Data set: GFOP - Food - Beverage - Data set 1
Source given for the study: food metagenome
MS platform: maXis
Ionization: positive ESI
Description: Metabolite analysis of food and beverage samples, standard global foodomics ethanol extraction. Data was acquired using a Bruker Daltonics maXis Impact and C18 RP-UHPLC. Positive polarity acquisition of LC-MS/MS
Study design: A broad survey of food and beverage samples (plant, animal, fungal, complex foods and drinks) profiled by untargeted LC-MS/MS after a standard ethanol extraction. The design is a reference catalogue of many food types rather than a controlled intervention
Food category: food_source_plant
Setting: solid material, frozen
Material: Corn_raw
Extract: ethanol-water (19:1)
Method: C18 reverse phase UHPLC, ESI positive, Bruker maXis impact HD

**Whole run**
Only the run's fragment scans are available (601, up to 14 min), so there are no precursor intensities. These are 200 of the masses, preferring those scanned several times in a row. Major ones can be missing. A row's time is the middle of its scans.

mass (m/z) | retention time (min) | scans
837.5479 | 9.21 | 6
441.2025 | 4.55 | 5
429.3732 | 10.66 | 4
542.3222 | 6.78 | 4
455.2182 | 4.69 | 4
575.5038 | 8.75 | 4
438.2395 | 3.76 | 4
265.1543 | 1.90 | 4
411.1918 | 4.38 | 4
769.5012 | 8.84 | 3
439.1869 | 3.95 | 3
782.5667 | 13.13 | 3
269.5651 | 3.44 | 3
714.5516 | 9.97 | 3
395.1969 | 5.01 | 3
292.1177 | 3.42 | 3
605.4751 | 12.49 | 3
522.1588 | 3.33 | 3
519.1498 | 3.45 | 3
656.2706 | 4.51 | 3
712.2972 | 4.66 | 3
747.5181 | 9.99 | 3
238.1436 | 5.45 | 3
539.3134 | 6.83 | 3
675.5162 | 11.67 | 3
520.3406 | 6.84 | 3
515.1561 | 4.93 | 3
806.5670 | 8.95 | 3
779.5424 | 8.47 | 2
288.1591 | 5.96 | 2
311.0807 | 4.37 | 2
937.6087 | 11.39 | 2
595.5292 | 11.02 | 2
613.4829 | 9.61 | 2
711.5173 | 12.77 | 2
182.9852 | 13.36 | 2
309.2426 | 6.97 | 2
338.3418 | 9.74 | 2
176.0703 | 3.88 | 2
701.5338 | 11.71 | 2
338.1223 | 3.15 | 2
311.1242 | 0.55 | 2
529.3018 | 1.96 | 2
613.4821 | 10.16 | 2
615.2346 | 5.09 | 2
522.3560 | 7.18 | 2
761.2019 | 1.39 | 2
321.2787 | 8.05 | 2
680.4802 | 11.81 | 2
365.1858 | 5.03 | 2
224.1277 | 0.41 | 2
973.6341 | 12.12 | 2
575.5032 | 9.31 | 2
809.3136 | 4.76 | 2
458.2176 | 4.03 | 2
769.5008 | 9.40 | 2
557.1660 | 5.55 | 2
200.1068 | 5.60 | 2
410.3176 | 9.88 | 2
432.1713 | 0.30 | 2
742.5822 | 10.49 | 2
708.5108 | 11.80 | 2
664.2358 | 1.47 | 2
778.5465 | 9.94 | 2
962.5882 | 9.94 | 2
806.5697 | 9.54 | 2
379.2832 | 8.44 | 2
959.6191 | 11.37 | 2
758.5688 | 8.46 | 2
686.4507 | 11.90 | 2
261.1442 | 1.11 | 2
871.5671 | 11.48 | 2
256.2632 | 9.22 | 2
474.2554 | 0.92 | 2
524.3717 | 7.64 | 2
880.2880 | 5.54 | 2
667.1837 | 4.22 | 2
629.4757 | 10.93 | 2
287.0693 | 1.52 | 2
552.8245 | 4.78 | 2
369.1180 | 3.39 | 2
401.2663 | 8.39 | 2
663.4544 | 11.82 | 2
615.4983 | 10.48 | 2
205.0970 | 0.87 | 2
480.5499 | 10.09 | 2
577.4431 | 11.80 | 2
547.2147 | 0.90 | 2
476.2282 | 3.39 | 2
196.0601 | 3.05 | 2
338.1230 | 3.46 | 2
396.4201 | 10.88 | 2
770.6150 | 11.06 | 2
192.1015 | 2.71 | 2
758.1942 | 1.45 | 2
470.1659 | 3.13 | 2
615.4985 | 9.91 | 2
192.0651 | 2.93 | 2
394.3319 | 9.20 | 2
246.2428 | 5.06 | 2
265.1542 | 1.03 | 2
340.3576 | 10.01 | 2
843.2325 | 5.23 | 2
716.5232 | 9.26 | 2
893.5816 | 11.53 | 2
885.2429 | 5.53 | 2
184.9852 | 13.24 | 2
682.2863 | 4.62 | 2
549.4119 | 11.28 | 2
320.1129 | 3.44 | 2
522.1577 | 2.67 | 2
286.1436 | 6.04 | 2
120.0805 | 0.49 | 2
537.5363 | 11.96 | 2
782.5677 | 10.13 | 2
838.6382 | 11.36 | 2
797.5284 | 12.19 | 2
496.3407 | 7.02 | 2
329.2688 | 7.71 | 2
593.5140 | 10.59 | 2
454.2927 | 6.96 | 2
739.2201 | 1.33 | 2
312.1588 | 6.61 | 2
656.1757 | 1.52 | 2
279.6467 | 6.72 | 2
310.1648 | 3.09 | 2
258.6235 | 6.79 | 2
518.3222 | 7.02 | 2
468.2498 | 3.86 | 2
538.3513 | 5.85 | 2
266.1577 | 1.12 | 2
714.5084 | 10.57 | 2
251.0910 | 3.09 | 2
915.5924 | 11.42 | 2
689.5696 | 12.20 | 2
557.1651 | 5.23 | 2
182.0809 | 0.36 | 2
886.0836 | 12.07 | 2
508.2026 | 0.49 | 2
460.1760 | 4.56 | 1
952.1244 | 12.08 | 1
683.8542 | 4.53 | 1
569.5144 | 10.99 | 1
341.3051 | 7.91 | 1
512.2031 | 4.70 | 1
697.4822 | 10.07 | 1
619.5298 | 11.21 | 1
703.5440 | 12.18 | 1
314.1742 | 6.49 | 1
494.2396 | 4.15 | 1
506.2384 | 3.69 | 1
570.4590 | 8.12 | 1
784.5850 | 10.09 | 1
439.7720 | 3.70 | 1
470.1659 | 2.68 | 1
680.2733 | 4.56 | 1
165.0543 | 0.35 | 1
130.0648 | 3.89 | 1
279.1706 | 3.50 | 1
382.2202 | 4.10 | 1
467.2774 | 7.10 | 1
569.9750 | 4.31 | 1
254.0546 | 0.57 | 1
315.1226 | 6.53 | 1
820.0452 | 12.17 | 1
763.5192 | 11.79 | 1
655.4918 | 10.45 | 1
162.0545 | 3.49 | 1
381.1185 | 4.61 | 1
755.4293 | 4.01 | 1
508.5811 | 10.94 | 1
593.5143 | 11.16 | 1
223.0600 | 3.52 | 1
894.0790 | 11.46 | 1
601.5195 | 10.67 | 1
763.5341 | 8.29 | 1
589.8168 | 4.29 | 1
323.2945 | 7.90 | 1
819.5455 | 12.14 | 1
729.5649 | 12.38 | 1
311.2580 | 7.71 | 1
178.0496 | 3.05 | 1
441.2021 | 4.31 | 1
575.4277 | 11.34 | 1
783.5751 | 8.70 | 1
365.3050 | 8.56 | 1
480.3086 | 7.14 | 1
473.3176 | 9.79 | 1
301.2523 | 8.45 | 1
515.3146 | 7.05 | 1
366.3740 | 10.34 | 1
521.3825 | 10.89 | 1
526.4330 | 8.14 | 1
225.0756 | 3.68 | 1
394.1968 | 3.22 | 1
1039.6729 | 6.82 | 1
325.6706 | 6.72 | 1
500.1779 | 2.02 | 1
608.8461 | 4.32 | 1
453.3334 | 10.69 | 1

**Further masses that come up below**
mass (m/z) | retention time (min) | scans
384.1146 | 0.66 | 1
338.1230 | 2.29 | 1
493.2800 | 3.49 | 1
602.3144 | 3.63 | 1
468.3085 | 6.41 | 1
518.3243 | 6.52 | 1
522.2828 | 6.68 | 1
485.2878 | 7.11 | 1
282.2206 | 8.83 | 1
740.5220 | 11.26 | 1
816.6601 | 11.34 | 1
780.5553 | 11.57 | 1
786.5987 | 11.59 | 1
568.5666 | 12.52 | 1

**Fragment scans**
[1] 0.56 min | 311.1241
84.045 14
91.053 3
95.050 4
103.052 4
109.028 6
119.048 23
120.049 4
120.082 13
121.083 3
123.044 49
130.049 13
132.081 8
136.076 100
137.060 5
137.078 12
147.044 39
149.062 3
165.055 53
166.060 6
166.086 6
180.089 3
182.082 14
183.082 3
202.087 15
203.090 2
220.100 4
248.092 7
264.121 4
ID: Formula C14H18N2O6, ion [M+H]+. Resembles Glutamyltyrosine (NC(CCC(=O)NC(Cc1ccc(O)cc1)C(=O)O)C(=O)O) but not peak for peak; possibly an isomer. Compound class: Organic acids and derivatives > Carboxylic acids and derivatives.
Assigned peaks: 84.045 = C4H6NO+ | 91.053 = C7H7+ | 119.048 = C8H7O+ | 123.044 = C7H7O2+ | 136.076 = C8H10NO+ | 147.044 = C9H7O2+ | 165.055 = C9H9O3+ | 182.082 = C9H12NO3+ | 202.087 = C12H12NO2+ | 248.092 = C13H14NO4+

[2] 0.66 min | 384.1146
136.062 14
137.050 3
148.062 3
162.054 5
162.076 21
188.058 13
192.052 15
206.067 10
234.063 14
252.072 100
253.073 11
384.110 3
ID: S-N6-succinyladenosine, C14H17N5O8, [M+H]+, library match (level 2). SMILES O=C(O)CC(Nc1ncnc2c1ncn2C1OC(CO)C(O)C1O)C(=O)O. (Nucleosides, nucleotides, and analogues / Purine nucleosides).
Assigned peaks: 136.062 = C5H6N5+ protonated adenine | 148.062 = C6H6N5+ | 162.076 = C6H12NO4+ | 188.058 = C10H8N2O2+• | 192.052 = C7H6N5O2+ | 206.067 = C8H8N5O2+ | 234.063 = C9H8N5O3+ | 252.072 = C9H10N5O4+ | 384.110 = C14H18N5O8+ precursor

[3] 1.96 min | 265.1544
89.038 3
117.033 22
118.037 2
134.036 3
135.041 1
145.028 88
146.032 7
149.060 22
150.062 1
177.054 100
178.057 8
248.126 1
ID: Neutral formula C14H20N2O3 ([M+H]+); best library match Feruloylputrescine, SMILES COc1cc(C=CC(=O)NCCCCN)ccc1O.
Assigned peaks: 89.038 = C7H5+ | 117.033 = C8H5O+ | 145.028 = C9H5O2+ | 149.060 = C9H9O2+ | 177.054 = C10H9O3+ feruloyl acylium

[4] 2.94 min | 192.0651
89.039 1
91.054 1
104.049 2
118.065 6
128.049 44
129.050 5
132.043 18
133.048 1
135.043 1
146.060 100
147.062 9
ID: Neutral formula C10H9NO3 ([M+H]+); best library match (2-oxo-2,3-dihydro-1H-indol-3-yl)acetic acid, SMILES O=C(O)CC1C(O)=Nc2ccccc21. Ambiguous: 2-oxo-1,2,3,4-tetrahydroquinoline-4-carboxylic acid (O=C1CC(C(=O)O)c2ccccc2N1) fits too. Class: Indoles and derivatives.
Assigned peaks: 91.054 = C7H7+ | 104.049 = C7H6N+ | 118.065 = C8H8N+ | 128.049 = C9H6N+ | 132.043 = C8H6NO+ | 146.060 = C9H8NO+

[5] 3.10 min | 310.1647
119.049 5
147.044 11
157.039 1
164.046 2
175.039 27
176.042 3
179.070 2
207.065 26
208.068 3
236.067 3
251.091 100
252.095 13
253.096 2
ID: C16H24NO5, seen as [M]+. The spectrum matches Sinapine, COc1cc(C=CC(=O)OCC[N+](C)(C)C)cc(OC)c1O (MSI level 2). (Phenylpropanoids and polyketides > Cinnamic acids and derivatives).
Assigned peaks: 119.049 = C8H7O+ | 147.044 = C9H7O2+ coumaroyl acylium | 179.070 = C10H11O3+ | 207.065 = C11H11O4+ | 251.091 = C13H15O5+

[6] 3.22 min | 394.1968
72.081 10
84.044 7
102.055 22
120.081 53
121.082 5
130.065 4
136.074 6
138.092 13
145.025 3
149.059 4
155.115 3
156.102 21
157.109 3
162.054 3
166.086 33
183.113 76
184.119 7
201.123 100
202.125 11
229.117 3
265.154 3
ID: Neutral formula C19H27N3O6 ([M+H]+); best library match Glu-Val-Phe, SMILES CC(C)C(N=C(O)C(N)CCC(=O)O)C(O)=NC(Cc1ccccc1)C(=O)O.
Assigned peaks: 72.081 = C4H10N+ | 84.044 = C4H6NO+ | 102.055 = C4H8NO2+ | 120.081 = C8H10N+ phenylalanine immonium | 138.092 = C8H12NO+ | 149.059 = C9H9O2+ | 156.102 = C8H14NO2+ | 166.086 = C9H12NO2+ | 183.113 = C9H15N2O2+ | 201.123 = C9H17N2O3+ | 229.117 = C10H17N2O4+

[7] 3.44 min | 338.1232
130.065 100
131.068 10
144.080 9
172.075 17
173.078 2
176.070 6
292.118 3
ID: Tentatively N-glucopyranosyl indole-3-acetic acid, O=C(O)Cc1cn(C2OC(CO)C(O)C(O)C2O)c2ccccc12 or a related isomer (C16H19NO7, [M+H]+).
Possible structures for C16H19NO7 [M+H]+ (probability): N-glucopyranosyl indole-3-acetic acid, O=C(O)Cc1cn(C2OC(CO)C(O)C(O)C2O)c2ccccc12 0.47 | not listed 0.53
Assigned peaks: 130.065 = C9H8N+ | 144.080 = C10H10N+ | 172.075 = C11H10NO+ | 176.070 = C10H10NO2+

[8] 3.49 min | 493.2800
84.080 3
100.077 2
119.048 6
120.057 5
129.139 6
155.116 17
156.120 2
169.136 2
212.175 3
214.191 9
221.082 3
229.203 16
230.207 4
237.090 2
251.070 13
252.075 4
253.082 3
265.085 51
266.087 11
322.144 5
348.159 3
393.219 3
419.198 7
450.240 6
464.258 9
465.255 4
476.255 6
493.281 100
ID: Tentatively O=C1C2c3cc(ccc3OC2c2ccc(O)cc2)C2CC(O)=NCCCN1CCCCNCCCN2 or a related isomer (C28H36N4O4, [M+H]+).
Possible structures for C28H36N4O4 [M+H]+ (probability): O=C1C2c3cc(ccc3OC2c2ccc(O)cc2)C2CC(O)=NCCCN1CCCCNCCCN2 0.35 | O=C1CC2NCCCNCCCCN(CCCN1)C(=O)C=Cc1ccc(O)c(c1)Oc1ccc2cc1 0.12 | O=C1CC2NCCCNCCCCN(CCCN1)C(=O)C1c3c(cccc32)OC1c1ccc(O)cc1 0.11 | O=C1CC2NCCCCNCCCN(CCCN1)C(=O)C1c3cc2ccc3OC1c1ccc(O)cc1 0.06 | not listed 0.36
Assigned peaks: 84.080 = C5H10N+ | 119.048 = C6H5N3+• | 129.139 = C7H17N2+ | 212.175 = C11H22N3O+ | 214.191 = C11H24N3O+ | 221.082 = C13H9N4+ | 251.070 = C16H11O3+ | 265.085 = C17H13O3+ | 322.144 = C20H20NO3+ | 348.159 = C22H22NO3+ | 419.198 = C25H27N2O4+ | 450.240 = C26H32N3O4+ | 476.255 = C28H34N3O4+ | 493.281 = C28H37N4O4+ precursor

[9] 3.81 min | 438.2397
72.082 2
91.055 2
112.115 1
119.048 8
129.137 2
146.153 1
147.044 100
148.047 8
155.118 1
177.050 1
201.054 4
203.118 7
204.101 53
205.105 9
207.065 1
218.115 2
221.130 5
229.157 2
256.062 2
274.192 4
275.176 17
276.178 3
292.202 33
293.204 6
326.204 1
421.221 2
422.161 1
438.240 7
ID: Formula C25H31N3O4, ion [M+H]+. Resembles Dicoumaroyl Spermidine (O=C(C=Cc1ccc(O)cc1)NCCCCNCCCNC(=O)C=Cc1ccc(O)cc1) but not peak for peak; possibly an isomer.
Assigned peaks: 72.082 = C4H10N+ | 119.048 = C8H7O+ | 147.044 = C9H7O2+ | 203.118 = C12H15N2O+ | 204.101 = C12H14NO2+ | 274.192 = C16H24N3O+ | 275.176 = C16H23N2O2+ | 292.202 = C16H26N3O2+ | 438.240 = C25H32N3O4+ precursor

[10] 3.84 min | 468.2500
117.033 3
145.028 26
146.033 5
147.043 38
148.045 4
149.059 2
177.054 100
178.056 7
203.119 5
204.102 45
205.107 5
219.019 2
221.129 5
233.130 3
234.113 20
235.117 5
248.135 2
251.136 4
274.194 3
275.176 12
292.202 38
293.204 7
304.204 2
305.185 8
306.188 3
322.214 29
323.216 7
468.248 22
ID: Tentatively COc1cc(C=CC(=O)NCCCCN(CCCN)C(=O)C=Cc2ccc(O)cc2)ccc1O or a related isomer (C26H33N3O5, [M+H]+). Class: Cinnamic acids and derivatives.
Possible structures for C26H33N3O5 [M+H]+ (probability): COc1cc(C=CC(=O)NCCCCN(CCCN)C(=O)C=Cc2ccc(O)cc2)ccc1O 0.12 | COc1cc(C=CC(=O)NCCCCNCCCNC(=O)C=Cc2ccc(O)cc2)ccc1O 0.11 | COc1cc(C=CC(=O)N(CCCCN)CCCNC(=O)C=Cc2ccc(O)cc2)ccc1O 0.10 | COc1cc(C=CC(=O)NCCCNCCCCNC(=O)C=Cc2ccc(O)cc2)ccc1O 0.05 | not listed 0.62
Assigned peaks: 145.028 = C9H5O2+ | 147.043 = C9H7O2+ | 177.054 = C10H9O3+ | 204.102 = C12H14NO2+ | 221.129 = C12H17N2O2+ | 234.113 = C13H16NO3+ | 275.176 = C16H23N2O2+ | 292.202 = C16H26N3O2+ | 305.185 = C17H25N2O3+ | 468.248 = C26H34N3O5+ precursor

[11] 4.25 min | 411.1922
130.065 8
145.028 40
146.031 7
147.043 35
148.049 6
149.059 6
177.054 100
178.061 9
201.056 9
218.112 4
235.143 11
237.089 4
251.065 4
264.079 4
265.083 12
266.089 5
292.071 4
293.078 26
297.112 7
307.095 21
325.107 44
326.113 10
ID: Likely COc1cc(C=CC(=O)NCCCCNC(=O)C=Cc2ccc(O)cc2)ccc1O (C23H26N2O5, [M+H]+). Class: Cinnamic acids and derivatives.
Possible structures for C23H26N2O5 [M+H]+ (probability): COc1cc(C=CC(=O)NCCCCNC(=O)C=Cc2ccc(O)cc2)ccc1O 0.73 | not listed 0.27
Assigned peaks: 130.065 = C9H8N+ | 145.028 = C9H5O2+ | 147.043 = C9H7O2+ coumaroyl acylium | 149.059 = C9H9O2+ | 177.054 = C10H9O3+ feruloyl acylium | 235.143 = C13H19N2O2+ | 297.112 = C18H17O4+ | 307.095 = C19H15O4+ | 325.107 = C19H17O5+

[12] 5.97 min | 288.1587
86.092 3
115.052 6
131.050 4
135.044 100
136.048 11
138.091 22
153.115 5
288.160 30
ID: Putatively Piperanine (C17H21NO3, [M+H]+): C1CCCN(C(=O)C=CCCc2ccc3c(c2)OCO3)C1.
Assigned peaks: 135.044 = C8H7O2+ methylenedioxybenzyl or methoxybenzoyl | 138.091 = C8H12NO+ | 288.160 = C17H22NO3+ precursor

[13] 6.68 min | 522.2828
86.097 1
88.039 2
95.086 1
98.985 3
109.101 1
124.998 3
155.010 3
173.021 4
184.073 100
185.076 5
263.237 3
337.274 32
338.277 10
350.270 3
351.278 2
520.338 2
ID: A weak lead: LPS 18:2, C24H44NO9P, [M+H]+.
Assigned peaks: 173.021 = C3H10O6P+ | 184.073 = C5H15NO4P+ | 337.274 = C21H37O3+

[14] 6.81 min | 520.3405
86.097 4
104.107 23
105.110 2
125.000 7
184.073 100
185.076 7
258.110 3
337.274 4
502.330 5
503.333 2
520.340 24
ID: lysophosphatidylcholine; LPC 18:2; C26H50NO7P; [M+H]+.
Assigned peaks: 86.097 = C5H12N+ | 104.107 = C5H14NO+ | 125.000 = C2H6O4P+ | 184.073 = C5H15NO4P+ | 502.330 = C26H49NO6P+ | 520.340 = C26H51NO7P+ precursor

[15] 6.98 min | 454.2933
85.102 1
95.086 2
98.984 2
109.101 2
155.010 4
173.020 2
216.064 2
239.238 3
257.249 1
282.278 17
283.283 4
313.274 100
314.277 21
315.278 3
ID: Level 3: LPE 16:0 | C21H44NO7P | [M+H]+.
Assigned peaks: 282.278 = C18H36NO+ | 313.274 = C19H37O3+

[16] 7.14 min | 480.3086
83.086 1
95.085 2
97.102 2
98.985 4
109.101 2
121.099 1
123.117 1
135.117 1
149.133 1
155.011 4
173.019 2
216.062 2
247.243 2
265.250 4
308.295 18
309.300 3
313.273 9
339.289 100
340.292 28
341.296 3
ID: Fragments are those of a lysophosphatidylethanolamine. Mass fits LPE 18:1, C23H46NO7P, as [M+H]+.
Assigned peaks: 308.295 = C20H38NO+ | 313.273 = C19H37O3+ | 339.289 = C21H39O3+

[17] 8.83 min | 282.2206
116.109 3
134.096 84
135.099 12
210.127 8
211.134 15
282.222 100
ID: Tentatively N-phenyl-4-(2,4,4-trimethylpentan-2-yl)aniline, CC(C)(C)CC(C)(C)c1ccc(Nc2ccccc2)cc1 (C20H27N, [M+H]+).
Possible structures for C20H27N [M+H]+ (probability): N-phenyl-4-(2,4,4-trimethylpentan-2-yl)aniline, CC(C)(C)CC(C)(C)c1ccc(Nc2ccccc2)cc1 0.58 | DBDPA, CC(C)(C)c1ccc(Nc2ccc(C(C)(C)C)cc2)cc1 0.10 | 4-(2-methylheptan-2-yl)-N-phenylaniline, CCCCCC(C)(C)c1ccc(Nc2ccccc2)cc1 0.06 | not listed 0.26
Assigned peaks: 134.096 = C9H12N+ | 210.127 = C15H16N+ | 282.222 = C20H28N+ precursor

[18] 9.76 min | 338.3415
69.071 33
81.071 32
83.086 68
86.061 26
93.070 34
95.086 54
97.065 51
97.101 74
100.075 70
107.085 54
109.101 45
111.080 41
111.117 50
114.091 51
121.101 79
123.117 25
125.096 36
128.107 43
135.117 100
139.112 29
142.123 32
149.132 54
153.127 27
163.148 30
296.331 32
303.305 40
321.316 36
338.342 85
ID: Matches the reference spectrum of FA 22:1 amide: C22H43NO, ion [M+H]+. Class: fatty acid amide.
Assigned peaks: 69.071 = C5H9+ | 81.071 = C6H9+ | 83.086 = C6H11+ | 86.061 = C4H8NO+ | 93.070 = C7H9+ | 95.086 = C7H11+ | 97.065 = C6H9O+ | 97.101 = C7H13+ | 100.075 = C5H10NO+ | 107.085 = C8H11+ | 109.101 = C8H13+ | 111.080 = C7H11O+ | 111.117 = C8H15+ | 114.091 = C6H12NO+ | 121.101 = C9H13+ | 123.117 = C9H15+ | 125.096 = C8H13O+ | 128.107 = C7H14NO+ | 135.117 = C10H15+ | 139.112 = C9H15O+ | 142.123 = C8H16NO+ | 149.132 = C11H17+ | 153.127 = C10H17O+ | 163.148 = C12H19+ | 303.305 = C22H39+ | 321.316 = C22H41O+ | 338.342 = C22H44NO+ precursor

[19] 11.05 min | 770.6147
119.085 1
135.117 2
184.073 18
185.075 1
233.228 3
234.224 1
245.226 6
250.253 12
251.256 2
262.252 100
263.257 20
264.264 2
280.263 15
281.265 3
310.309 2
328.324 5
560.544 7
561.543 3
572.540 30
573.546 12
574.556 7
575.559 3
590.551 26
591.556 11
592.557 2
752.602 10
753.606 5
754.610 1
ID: [M+H]+ of HexCer 38:2;O3, C44H83NO9.
Assigned peaks: 245.226 = C18H29+ | 250.253 = C17H32N+ | 262.252 = C18H32N+ | 280.263 = C18H34NO+ | 572.540 = C38H70NO2+ | 574.556 = C38H72NO2+ | 590.551 = C38H72NO3+ | 752.602 = C44H82NO8+

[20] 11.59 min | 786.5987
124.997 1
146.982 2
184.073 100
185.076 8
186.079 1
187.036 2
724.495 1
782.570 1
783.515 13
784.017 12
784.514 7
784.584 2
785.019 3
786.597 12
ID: Lipid: PC 36:2 (C44H84NO8P, [M+H]+).
Assigned peaks: 184.073 = C5H15NO4P+ | 786.597 = C44H85NO8P+ precursor

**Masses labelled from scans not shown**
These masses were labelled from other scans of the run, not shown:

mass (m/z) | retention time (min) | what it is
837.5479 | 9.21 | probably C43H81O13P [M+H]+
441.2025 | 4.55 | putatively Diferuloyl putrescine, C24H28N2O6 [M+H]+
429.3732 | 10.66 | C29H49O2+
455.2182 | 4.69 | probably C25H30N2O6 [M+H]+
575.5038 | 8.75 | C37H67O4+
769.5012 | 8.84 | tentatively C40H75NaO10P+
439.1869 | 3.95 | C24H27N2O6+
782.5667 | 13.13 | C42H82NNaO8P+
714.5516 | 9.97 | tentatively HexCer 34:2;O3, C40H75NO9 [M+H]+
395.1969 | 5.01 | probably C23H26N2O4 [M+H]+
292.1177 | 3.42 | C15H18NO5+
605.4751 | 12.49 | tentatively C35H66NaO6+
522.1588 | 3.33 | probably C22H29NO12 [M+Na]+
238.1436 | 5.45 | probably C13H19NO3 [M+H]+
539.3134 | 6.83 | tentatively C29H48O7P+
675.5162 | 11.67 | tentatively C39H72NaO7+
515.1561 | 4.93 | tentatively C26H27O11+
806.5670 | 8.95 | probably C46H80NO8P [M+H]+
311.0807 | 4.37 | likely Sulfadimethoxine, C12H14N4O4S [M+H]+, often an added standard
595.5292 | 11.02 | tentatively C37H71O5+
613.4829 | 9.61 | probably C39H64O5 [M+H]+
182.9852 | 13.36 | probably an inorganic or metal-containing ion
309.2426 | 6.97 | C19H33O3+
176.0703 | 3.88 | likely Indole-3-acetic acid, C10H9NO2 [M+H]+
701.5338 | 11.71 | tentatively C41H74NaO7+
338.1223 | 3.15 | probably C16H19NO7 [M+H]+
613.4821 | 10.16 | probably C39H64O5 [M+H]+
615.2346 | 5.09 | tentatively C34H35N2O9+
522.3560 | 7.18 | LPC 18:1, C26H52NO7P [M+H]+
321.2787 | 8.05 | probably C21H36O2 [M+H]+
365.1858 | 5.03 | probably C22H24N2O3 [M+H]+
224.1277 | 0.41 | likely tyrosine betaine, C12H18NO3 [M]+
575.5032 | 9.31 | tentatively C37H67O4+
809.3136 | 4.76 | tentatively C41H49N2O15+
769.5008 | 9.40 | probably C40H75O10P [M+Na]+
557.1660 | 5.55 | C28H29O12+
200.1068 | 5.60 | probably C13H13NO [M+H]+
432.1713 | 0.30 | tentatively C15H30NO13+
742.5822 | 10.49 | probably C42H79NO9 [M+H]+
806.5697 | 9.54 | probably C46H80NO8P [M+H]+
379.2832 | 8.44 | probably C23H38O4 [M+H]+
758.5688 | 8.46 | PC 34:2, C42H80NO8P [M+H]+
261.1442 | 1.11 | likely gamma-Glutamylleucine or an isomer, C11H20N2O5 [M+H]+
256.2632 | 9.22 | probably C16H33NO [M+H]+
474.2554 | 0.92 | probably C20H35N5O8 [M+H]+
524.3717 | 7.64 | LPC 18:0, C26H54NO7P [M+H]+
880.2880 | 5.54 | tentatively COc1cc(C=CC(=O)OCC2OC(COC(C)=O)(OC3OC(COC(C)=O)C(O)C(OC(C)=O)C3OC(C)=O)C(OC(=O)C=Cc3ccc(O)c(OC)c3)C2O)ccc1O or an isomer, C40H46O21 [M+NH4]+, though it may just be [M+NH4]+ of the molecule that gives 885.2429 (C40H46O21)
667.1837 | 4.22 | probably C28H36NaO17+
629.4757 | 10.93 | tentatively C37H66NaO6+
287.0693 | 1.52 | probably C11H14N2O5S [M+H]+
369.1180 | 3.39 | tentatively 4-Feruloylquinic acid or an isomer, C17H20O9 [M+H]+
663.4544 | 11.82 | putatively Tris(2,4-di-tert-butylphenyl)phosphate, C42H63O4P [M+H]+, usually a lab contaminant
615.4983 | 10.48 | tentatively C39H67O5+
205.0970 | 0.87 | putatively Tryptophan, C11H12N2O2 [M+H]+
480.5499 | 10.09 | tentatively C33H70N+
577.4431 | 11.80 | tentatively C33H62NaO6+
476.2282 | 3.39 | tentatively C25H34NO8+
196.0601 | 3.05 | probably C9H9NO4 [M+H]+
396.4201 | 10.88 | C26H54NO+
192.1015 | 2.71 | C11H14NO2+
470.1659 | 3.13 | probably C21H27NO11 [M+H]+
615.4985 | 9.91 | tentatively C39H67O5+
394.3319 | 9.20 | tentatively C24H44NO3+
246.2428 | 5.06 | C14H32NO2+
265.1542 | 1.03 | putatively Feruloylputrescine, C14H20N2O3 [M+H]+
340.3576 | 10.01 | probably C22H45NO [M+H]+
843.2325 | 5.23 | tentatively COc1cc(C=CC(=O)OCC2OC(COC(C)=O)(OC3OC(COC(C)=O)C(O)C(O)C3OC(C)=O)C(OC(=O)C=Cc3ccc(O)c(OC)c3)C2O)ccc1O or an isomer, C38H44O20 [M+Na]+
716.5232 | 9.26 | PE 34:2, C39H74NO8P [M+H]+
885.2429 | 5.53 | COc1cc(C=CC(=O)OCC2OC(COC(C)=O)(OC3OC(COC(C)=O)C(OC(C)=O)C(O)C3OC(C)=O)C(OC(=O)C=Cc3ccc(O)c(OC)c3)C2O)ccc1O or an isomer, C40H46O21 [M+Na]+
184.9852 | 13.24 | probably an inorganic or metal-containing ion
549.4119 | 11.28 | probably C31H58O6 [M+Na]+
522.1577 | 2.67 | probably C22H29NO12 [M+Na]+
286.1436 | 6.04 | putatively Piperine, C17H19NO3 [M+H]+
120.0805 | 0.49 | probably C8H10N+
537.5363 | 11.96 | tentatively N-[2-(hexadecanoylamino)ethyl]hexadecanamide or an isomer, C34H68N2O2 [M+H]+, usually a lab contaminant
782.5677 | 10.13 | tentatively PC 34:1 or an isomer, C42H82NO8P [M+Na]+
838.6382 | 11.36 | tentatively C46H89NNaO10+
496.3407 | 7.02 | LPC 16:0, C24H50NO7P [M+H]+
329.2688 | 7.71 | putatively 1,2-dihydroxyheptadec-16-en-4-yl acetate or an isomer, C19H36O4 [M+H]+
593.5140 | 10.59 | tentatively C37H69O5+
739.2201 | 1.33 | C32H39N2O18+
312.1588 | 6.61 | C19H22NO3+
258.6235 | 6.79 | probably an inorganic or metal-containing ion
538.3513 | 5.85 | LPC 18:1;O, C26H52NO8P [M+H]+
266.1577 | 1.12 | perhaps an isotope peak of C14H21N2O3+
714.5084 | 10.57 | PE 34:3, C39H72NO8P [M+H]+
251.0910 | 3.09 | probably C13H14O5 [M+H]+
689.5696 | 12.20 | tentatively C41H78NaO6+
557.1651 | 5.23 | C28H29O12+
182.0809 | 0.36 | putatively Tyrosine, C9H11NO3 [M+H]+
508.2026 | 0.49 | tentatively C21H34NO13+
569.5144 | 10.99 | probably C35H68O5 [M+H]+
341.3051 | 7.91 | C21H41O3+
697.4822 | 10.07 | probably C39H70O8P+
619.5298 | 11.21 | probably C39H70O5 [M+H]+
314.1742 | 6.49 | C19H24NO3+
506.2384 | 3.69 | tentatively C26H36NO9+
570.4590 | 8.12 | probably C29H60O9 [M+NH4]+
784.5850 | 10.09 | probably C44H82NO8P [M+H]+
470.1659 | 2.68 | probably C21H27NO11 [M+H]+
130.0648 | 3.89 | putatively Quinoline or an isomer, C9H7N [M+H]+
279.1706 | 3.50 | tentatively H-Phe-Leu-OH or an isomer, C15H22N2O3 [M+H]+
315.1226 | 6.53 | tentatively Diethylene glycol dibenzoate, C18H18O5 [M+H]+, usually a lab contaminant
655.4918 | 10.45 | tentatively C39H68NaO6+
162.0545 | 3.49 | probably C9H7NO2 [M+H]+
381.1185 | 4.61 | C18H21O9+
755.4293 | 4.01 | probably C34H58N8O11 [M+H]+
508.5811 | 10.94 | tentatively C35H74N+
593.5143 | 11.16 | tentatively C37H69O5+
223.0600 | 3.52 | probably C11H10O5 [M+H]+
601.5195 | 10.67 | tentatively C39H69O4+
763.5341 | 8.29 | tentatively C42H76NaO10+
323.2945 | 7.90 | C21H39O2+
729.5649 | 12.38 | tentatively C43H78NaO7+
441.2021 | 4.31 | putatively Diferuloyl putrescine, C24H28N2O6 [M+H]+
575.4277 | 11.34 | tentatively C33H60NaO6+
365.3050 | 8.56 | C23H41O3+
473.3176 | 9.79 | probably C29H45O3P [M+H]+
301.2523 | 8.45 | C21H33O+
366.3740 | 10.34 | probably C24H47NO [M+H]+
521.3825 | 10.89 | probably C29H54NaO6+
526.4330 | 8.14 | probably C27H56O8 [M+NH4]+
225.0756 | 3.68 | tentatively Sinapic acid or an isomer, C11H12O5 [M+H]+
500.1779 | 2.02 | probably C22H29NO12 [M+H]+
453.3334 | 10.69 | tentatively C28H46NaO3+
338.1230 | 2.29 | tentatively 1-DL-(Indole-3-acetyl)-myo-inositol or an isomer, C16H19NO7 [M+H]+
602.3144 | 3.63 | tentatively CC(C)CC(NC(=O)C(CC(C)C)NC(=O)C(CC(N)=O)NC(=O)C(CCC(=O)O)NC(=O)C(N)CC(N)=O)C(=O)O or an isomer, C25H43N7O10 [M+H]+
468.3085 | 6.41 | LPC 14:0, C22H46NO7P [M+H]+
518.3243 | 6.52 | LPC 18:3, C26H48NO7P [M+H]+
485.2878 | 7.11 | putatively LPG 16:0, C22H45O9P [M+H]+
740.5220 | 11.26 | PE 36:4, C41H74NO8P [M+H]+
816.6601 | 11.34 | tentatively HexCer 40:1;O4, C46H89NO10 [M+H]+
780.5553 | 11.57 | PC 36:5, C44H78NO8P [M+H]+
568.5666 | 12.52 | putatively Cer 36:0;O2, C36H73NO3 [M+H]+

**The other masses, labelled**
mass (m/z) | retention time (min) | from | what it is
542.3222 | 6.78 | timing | probably [M+Na]+ of the molecule that gives 520.3406 (LPC 18:2)
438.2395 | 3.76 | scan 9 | tentatively Dicoumaroyl Spermidine or an isomer, C25H31N3O4 [M+H]+
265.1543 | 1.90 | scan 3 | putatively Feruloylputrescine, C14H20N2O3 [M+H]+
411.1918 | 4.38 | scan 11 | likely COc1cc(C=CC(=O)NCCCCNC(=O)C=Cc2ccc(O)cc2)ccc1O, C23H26N2O5 [M+H]+
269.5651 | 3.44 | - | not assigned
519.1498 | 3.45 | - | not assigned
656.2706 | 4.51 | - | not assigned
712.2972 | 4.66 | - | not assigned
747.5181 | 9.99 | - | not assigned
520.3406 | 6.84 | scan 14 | LPC 18:2, C26H50NO7P [M+H]+
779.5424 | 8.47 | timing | probably [2M+Na]+ of the molecule that gives 379.2832 (C23H38O4)
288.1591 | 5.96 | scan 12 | putatively Piperanine, C17H21NO3 [M+H]+
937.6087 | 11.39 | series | probably an ethoxylated polymer, in a series with steps of C2H4O
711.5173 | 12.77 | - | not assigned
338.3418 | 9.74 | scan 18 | putatively FA 22:1 amide, C22H43NO [M+H]+, usually a lab contaminant
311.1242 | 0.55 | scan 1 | tentatively Glutamyltyrosine or an isomer, C14H18N2O6 [M+H]+
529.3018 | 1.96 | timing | probably [2M+H]+ of the molecule that gives 265.1543 (putatively Feruloylputrescine)
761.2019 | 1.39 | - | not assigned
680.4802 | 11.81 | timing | probably [M+NH4]+ of the molecule that gives 663.4544 (putatively Tris(2,4-di-tert-butylphenyl)phosphate), usually a lab contaminant
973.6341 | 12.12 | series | probably an ethoxylated polymer, in a series with steps of C2H4O
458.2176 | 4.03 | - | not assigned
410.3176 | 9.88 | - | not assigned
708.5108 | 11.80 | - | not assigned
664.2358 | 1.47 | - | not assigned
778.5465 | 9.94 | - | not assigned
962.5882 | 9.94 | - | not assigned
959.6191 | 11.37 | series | probably an ethoxylated polymer, in a series with steps of C2H4O
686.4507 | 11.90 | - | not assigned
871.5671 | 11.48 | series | probably an ethoxylated polymer, in a series with steps of C2H4O
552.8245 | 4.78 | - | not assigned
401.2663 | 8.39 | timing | probably [M+Na]+ of the molecule that gives 379.2832 (C23H38O4)
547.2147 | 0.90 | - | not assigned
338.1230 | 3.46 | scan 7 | tentatively N-glucopyranosyl indole-3-acetic acid or an isomer, C16H19NO7 [M+H]+
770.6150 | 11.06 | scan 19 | HexCer 38:2;O3, C44H83NO9 [M+H]+
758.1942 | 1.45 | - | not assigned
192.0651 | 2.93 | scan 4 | putatively (2-oxo-2,3-dihydro-1H-indol-3-yl)acetic acid or an isomer, C10H9NO3 [M+H]+
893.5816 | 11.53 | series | probably an ethoxylated polymer, in a series with steps of C2H4O
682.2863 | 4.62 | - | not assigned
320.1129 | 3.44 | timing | probably [M+H-H2O]+ of the molecule that gives 338.1230 (tentatively N-glucopyranosyl indole-3-acetic acid or an isomer)
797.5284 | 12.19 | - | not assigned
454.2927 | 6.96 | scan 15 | LPE 16:0, C21H44NO7P [M+H]+
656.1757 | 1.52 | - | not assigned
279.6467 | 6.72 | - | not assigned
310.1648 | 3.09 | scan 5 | putatively Sinapine, C16H24NO5 [M]+
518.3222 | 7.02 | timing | probably [M+Na]+ of the molecule that gives 496.3407 (LPC 16:0)
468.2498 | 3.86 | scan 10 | tentatively COc1cc(C=CC(=O)NCCCCN(CCCN)C(=O)C=Cc2ccc(O)cc2)ccc1O or an isomer, C26H33N3O5 [M+H]+
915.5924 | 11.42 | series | probably an ethoxylated polymer, in a series with steps of C2H4O
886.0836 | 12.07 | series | probably an ethoxylated polymer, in a series with steps of C2H4O
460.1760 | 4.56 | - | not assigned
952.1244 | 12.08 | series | probably an ethoxylated polymer, in a series with steps of C2H4O
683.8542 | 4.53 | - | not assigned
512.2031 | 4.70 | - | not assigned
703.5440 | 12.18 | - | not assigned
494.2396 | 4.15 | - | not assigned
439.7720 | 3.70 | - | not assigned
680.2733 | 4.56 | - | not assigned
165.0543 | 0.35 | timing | probably [M+H-NH3]+ of the molecule that gives 182.0809 (putatively Tyrosine)
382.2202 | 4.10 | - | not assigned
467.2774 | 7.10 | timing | probably [M+H-H2O]+ of the molecule that gives 485.2878 (putatively LPG 16:0)
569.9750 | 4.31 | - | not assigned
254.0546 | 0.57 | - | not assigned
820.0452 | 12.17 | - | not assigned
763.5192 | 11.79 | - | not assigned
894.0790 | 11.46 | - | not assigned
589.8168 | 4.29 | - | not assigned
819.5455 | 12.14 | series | probably an ethoxylated polymer, in a series with steps of C2H4O
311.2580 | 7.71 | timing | probably [M+H-H2O]+ of the molecule that gives 329.2688 (putatively 1,2-dihydroxyheptadec-16-en-4-yl acetate or an isomer)
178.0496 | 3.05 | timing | probably [M+H-H2O]+ of the molecule that gives 196.0601 (C9H9NO4)
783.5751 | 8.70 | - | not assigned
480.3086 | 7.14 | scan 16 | LPE 18:1, C23H46NO7P [M+H]+
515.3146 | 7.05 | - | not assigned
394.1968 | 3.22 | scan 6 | putatively Glu-Val-Phe, C19H27N3O6 [M+H]+
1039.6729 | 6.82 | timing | probably [2M+H]+ of the molecule that gives 520.3406 (LPC 18:2)
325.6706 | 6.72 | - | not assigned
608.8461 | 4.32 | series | probably an ethoxylated polymer, in a series with steps of C2H4O
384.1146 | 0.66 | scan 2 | putatively S-N6-succinyladenosine, C14H17N5O8 [M+H]+
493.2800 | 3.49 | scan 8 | tentatively O=C1C2c3cc(ccc3OC2c2ccc(O)cc2)C2CC(O)=NCCCN1CCCCNCCCN2 or an isomer, C28H36N4O4 [M+H]+
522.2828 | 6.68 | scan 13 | tentatively LPS 18:2, C24H44NO9P [M+H]+
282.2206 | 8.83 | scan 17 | tentatively N-phenyl-4-(2,4,4-trimethylpentan-2-yl)aniline, C20H27N [M+H]+, usually a lab contaminant
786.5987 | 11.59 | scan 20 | PC 36:2, C44H84NO8P [M+H]+

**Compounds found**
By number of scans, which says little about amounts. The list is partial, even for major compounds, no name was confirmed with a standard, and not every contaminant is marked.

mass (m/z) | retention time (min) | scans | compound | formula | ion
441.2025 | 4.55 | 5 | putatively Diferuloyl putrescine | C24H28N2O6 | [M+H]+
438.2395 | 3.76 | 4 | tentatively Dicoumaroyl Spermidine or an isomer | C25H31N3O4 | [M+H]+
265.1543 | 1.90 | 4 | putatively Feruloylputrescine | C14H20N2O3 | [M+H]+
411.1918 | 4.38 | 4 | likely COc1cc(C=CC(=O)NCCCCNC(=O)C=Cc2ccc(O)cc2)ccc1O | C23H26N2O5 | [M+H]+
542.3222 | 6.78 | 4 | LPC 18:2 | C26H50NO7P | probably [M+Na]+
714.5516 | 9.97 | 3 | tentatively HexCer 34:2;O3 | C40H75NO9 | [M+H]+
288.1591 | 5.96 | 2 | putatively Piperanine | C17H21NO3 | [M+H]+
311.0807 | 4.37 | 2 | likely Sulfadimethoxine, often an added standard | C12H14N4O4S | [M+H]+
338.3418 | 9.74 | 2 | putatively FA 22:1 amide, usually a lab contaminant | C22H43NO | [M+H]+
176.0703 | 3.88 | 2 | likely Indole-3-acetic acid | C10H9NO2 | [M+H]+
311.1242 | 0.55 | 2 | tentatively Glutamyltyrosine or an isomer | C14H18N2O6 | [M+H]+
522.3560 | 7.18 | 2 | LPC 18:1 | C26H52NO7P | [M+H]+
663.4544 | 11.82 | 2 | putatively Tris(2,4-di-tert-butylphenyl)phosphate, usually a lab contaminant | C42H63O4P | [M+H]+
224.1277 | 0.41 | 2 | likely tyrosine betaine | C12H18NO3 | [M]+
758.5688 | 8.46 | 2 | PC 34:2 | C42H80NO8P | [M+H]+
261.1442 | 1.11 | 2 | likely gamma-Glutamylleucine or an isomer | C11H20N2O5 | [M+H]+
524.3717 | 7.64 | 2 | LPC 18:0 | C26H54NO7P | [M+H]+
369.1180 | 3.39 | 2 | tentatively 4-Feruloylquinic acid or an isomer | C17H20O9 | [M+H]+
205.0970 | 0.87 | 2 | putatively Tryptophan | C11H12N2O2 | [M+H]+
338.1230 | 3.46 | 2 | tentatively N-glucopyranosyl indole-3-acetic acid or an isomer | C16H19NO7 | [M+H]+
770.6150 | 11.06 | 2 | HexCer 38:2;O3 | C44H83NO9 | [M+H]+
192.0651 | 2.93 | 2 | putatively (2-oxo-2,3-dihydro-1H-indol-3-yl)acetic acid or an isomer | C10H9NO3 | [M+H]+
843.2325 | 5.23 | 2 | tentatively COc1cc(C=CC(=O)OCC2OC(COC(C)=O)(OC3OC(COC(C)=O)C(O)C(O)C3OC(C)=O)C(OC(=O)C=Cc3ccc(O)c(OC)c3)C2O)ccc1O or an isomer | C38H44O20 | [M+Na]+
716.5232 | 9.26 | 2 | PE 34:2 | C39H74NO8P | [M+H]+
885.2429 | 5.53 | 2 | COc1cc(C=CC(=O)OCC2OC(COC(C)=O)(OC3OC(COC(C)=O)C(OC(C)=O)C(O)C3OC(C)=O)C(OC(=O)C=Cc3ccc(O)c(OC)c3)C2O)ccc1O or an isomer | C40H46O21 | [M+Na]+
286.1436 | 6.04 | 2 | putatively Piperine | C17H19NO3 | [M+H]+
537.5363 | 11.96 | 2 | tentatively N-[2-(hexadecanoylamino)ethyl]hexadecanamide or an isomer, usually a lab contaminant | C34H68N2O2 | [M+H]+
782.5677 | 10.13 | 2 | tentatively PC 34:1 or an isomer | C42H82NO8P | [M+Na]+
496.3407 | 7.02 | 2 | LPC 16:0 | C24H50NO7P | [M+H]+
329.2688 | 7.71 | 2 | putatively 1,2-dihydroxyheptadec-16-en-4-yl acetate or an isomer | C19H36O4 | [M+H]+
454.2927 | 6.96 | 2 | LPE 16:0 | C21H44NO7P | [M+H]+
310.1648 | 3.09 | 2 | putatively Sinapine | C16H24NO5 | [M]+
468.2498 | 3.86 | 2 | tentatively COc1cc(C=CC(=O)NCCCCN(CCCN)C(=O)C=Cc2ccc(O)cc2)ccc1O or an isomer | C26H33N3O5 | [M+H]+
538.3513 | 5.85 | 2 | LPC 18:1;O | C26H52NO8P | [M+H]+
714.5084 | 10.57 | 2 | PE 34:3 | C39H72NO8P | [M+H]+
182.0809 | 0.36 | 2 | putatively Tyrosine | C9H11NO3 | [M+H]+
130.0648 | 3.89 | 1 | putatively Quinoline or an isomer | C9H7N | [M+H]+
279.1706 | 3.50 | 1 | tentatively H-Phe-Leu-OH or an isomer | C15H22N2O3 | [M+H]+
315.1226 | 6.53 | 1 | tentatively Diethylene glycol dibenzoate, usually a lab contaminant | C18H18O5 | [M+H]+
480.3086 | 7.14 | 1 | LPE 18:1 | C23H46NO7P | [M+H]+
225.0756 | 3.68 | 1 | tentatively Sinapic acid or an isomer | C11H12O5 | [M+H]+
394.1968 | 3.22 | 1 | putatively Glu-Val-Phe | C19H27N3O6 | [M+H]+
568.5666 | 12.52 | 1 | putatively Cer 36:0;O2 | C36H73NO3 | [M+H]+
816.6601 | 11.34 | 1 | tentatively HexCer 40:1;O4 | C46H89NO10 | [M+H]+
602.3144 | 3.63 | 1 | tentatively CC(C)CC(NC(=O)C(CC(C)C)NC(=O)C(CC(N)=O)NC(=O)C(CCC(=O)O)NC(=O)C(N)CC(N)=O)C(=O)O or an isomer | C25H43N7O10 | [M+H]+
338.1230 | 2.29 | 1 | tentatively 1-DL-(Indole-3-acetyl)-myo-inositol or an isomer | C16H19NO7 | [M+H]+
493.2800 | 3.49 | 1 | tentatively O=C1C2c3cc(ccc3OC2c2ccc(O)cc2)C2CC(O)=NCCCN1CCCCNCCCN2 or an isomer | C28H36N4O4 | [M+H]+
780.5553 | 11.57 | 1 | PC 36:5 | C44H78NO8P | [M+H]+
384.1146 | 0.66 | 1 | putatively S-N6-succinyladenosine | C14H17N5O8 | [M+H]+
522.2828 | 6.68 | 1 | tentatively LPS 18:2 | C24H44NO9P | [M+H]+
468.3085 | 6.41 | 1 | LPC 14:0 | C22H46NO7P | [M+H]+
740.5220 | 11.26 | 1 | PE 36:4 | C41H74NO8P | [M+H]+
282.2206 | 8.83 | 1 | tentatively N-phenyl-4-(2,4,4-trimethylpentan-2-yl)aniline, usually a lab contaminant | C20H27N | [M+H]+
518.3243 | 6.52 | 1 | LPC 18:3 | C26H48NO7P | [M+H]+
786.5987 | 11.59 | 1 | PC 36:2 | C44H84NO8P | [M+H]+
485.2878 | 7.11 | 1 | putatively LPG 16:0 | C22H45O9P | [M+H]+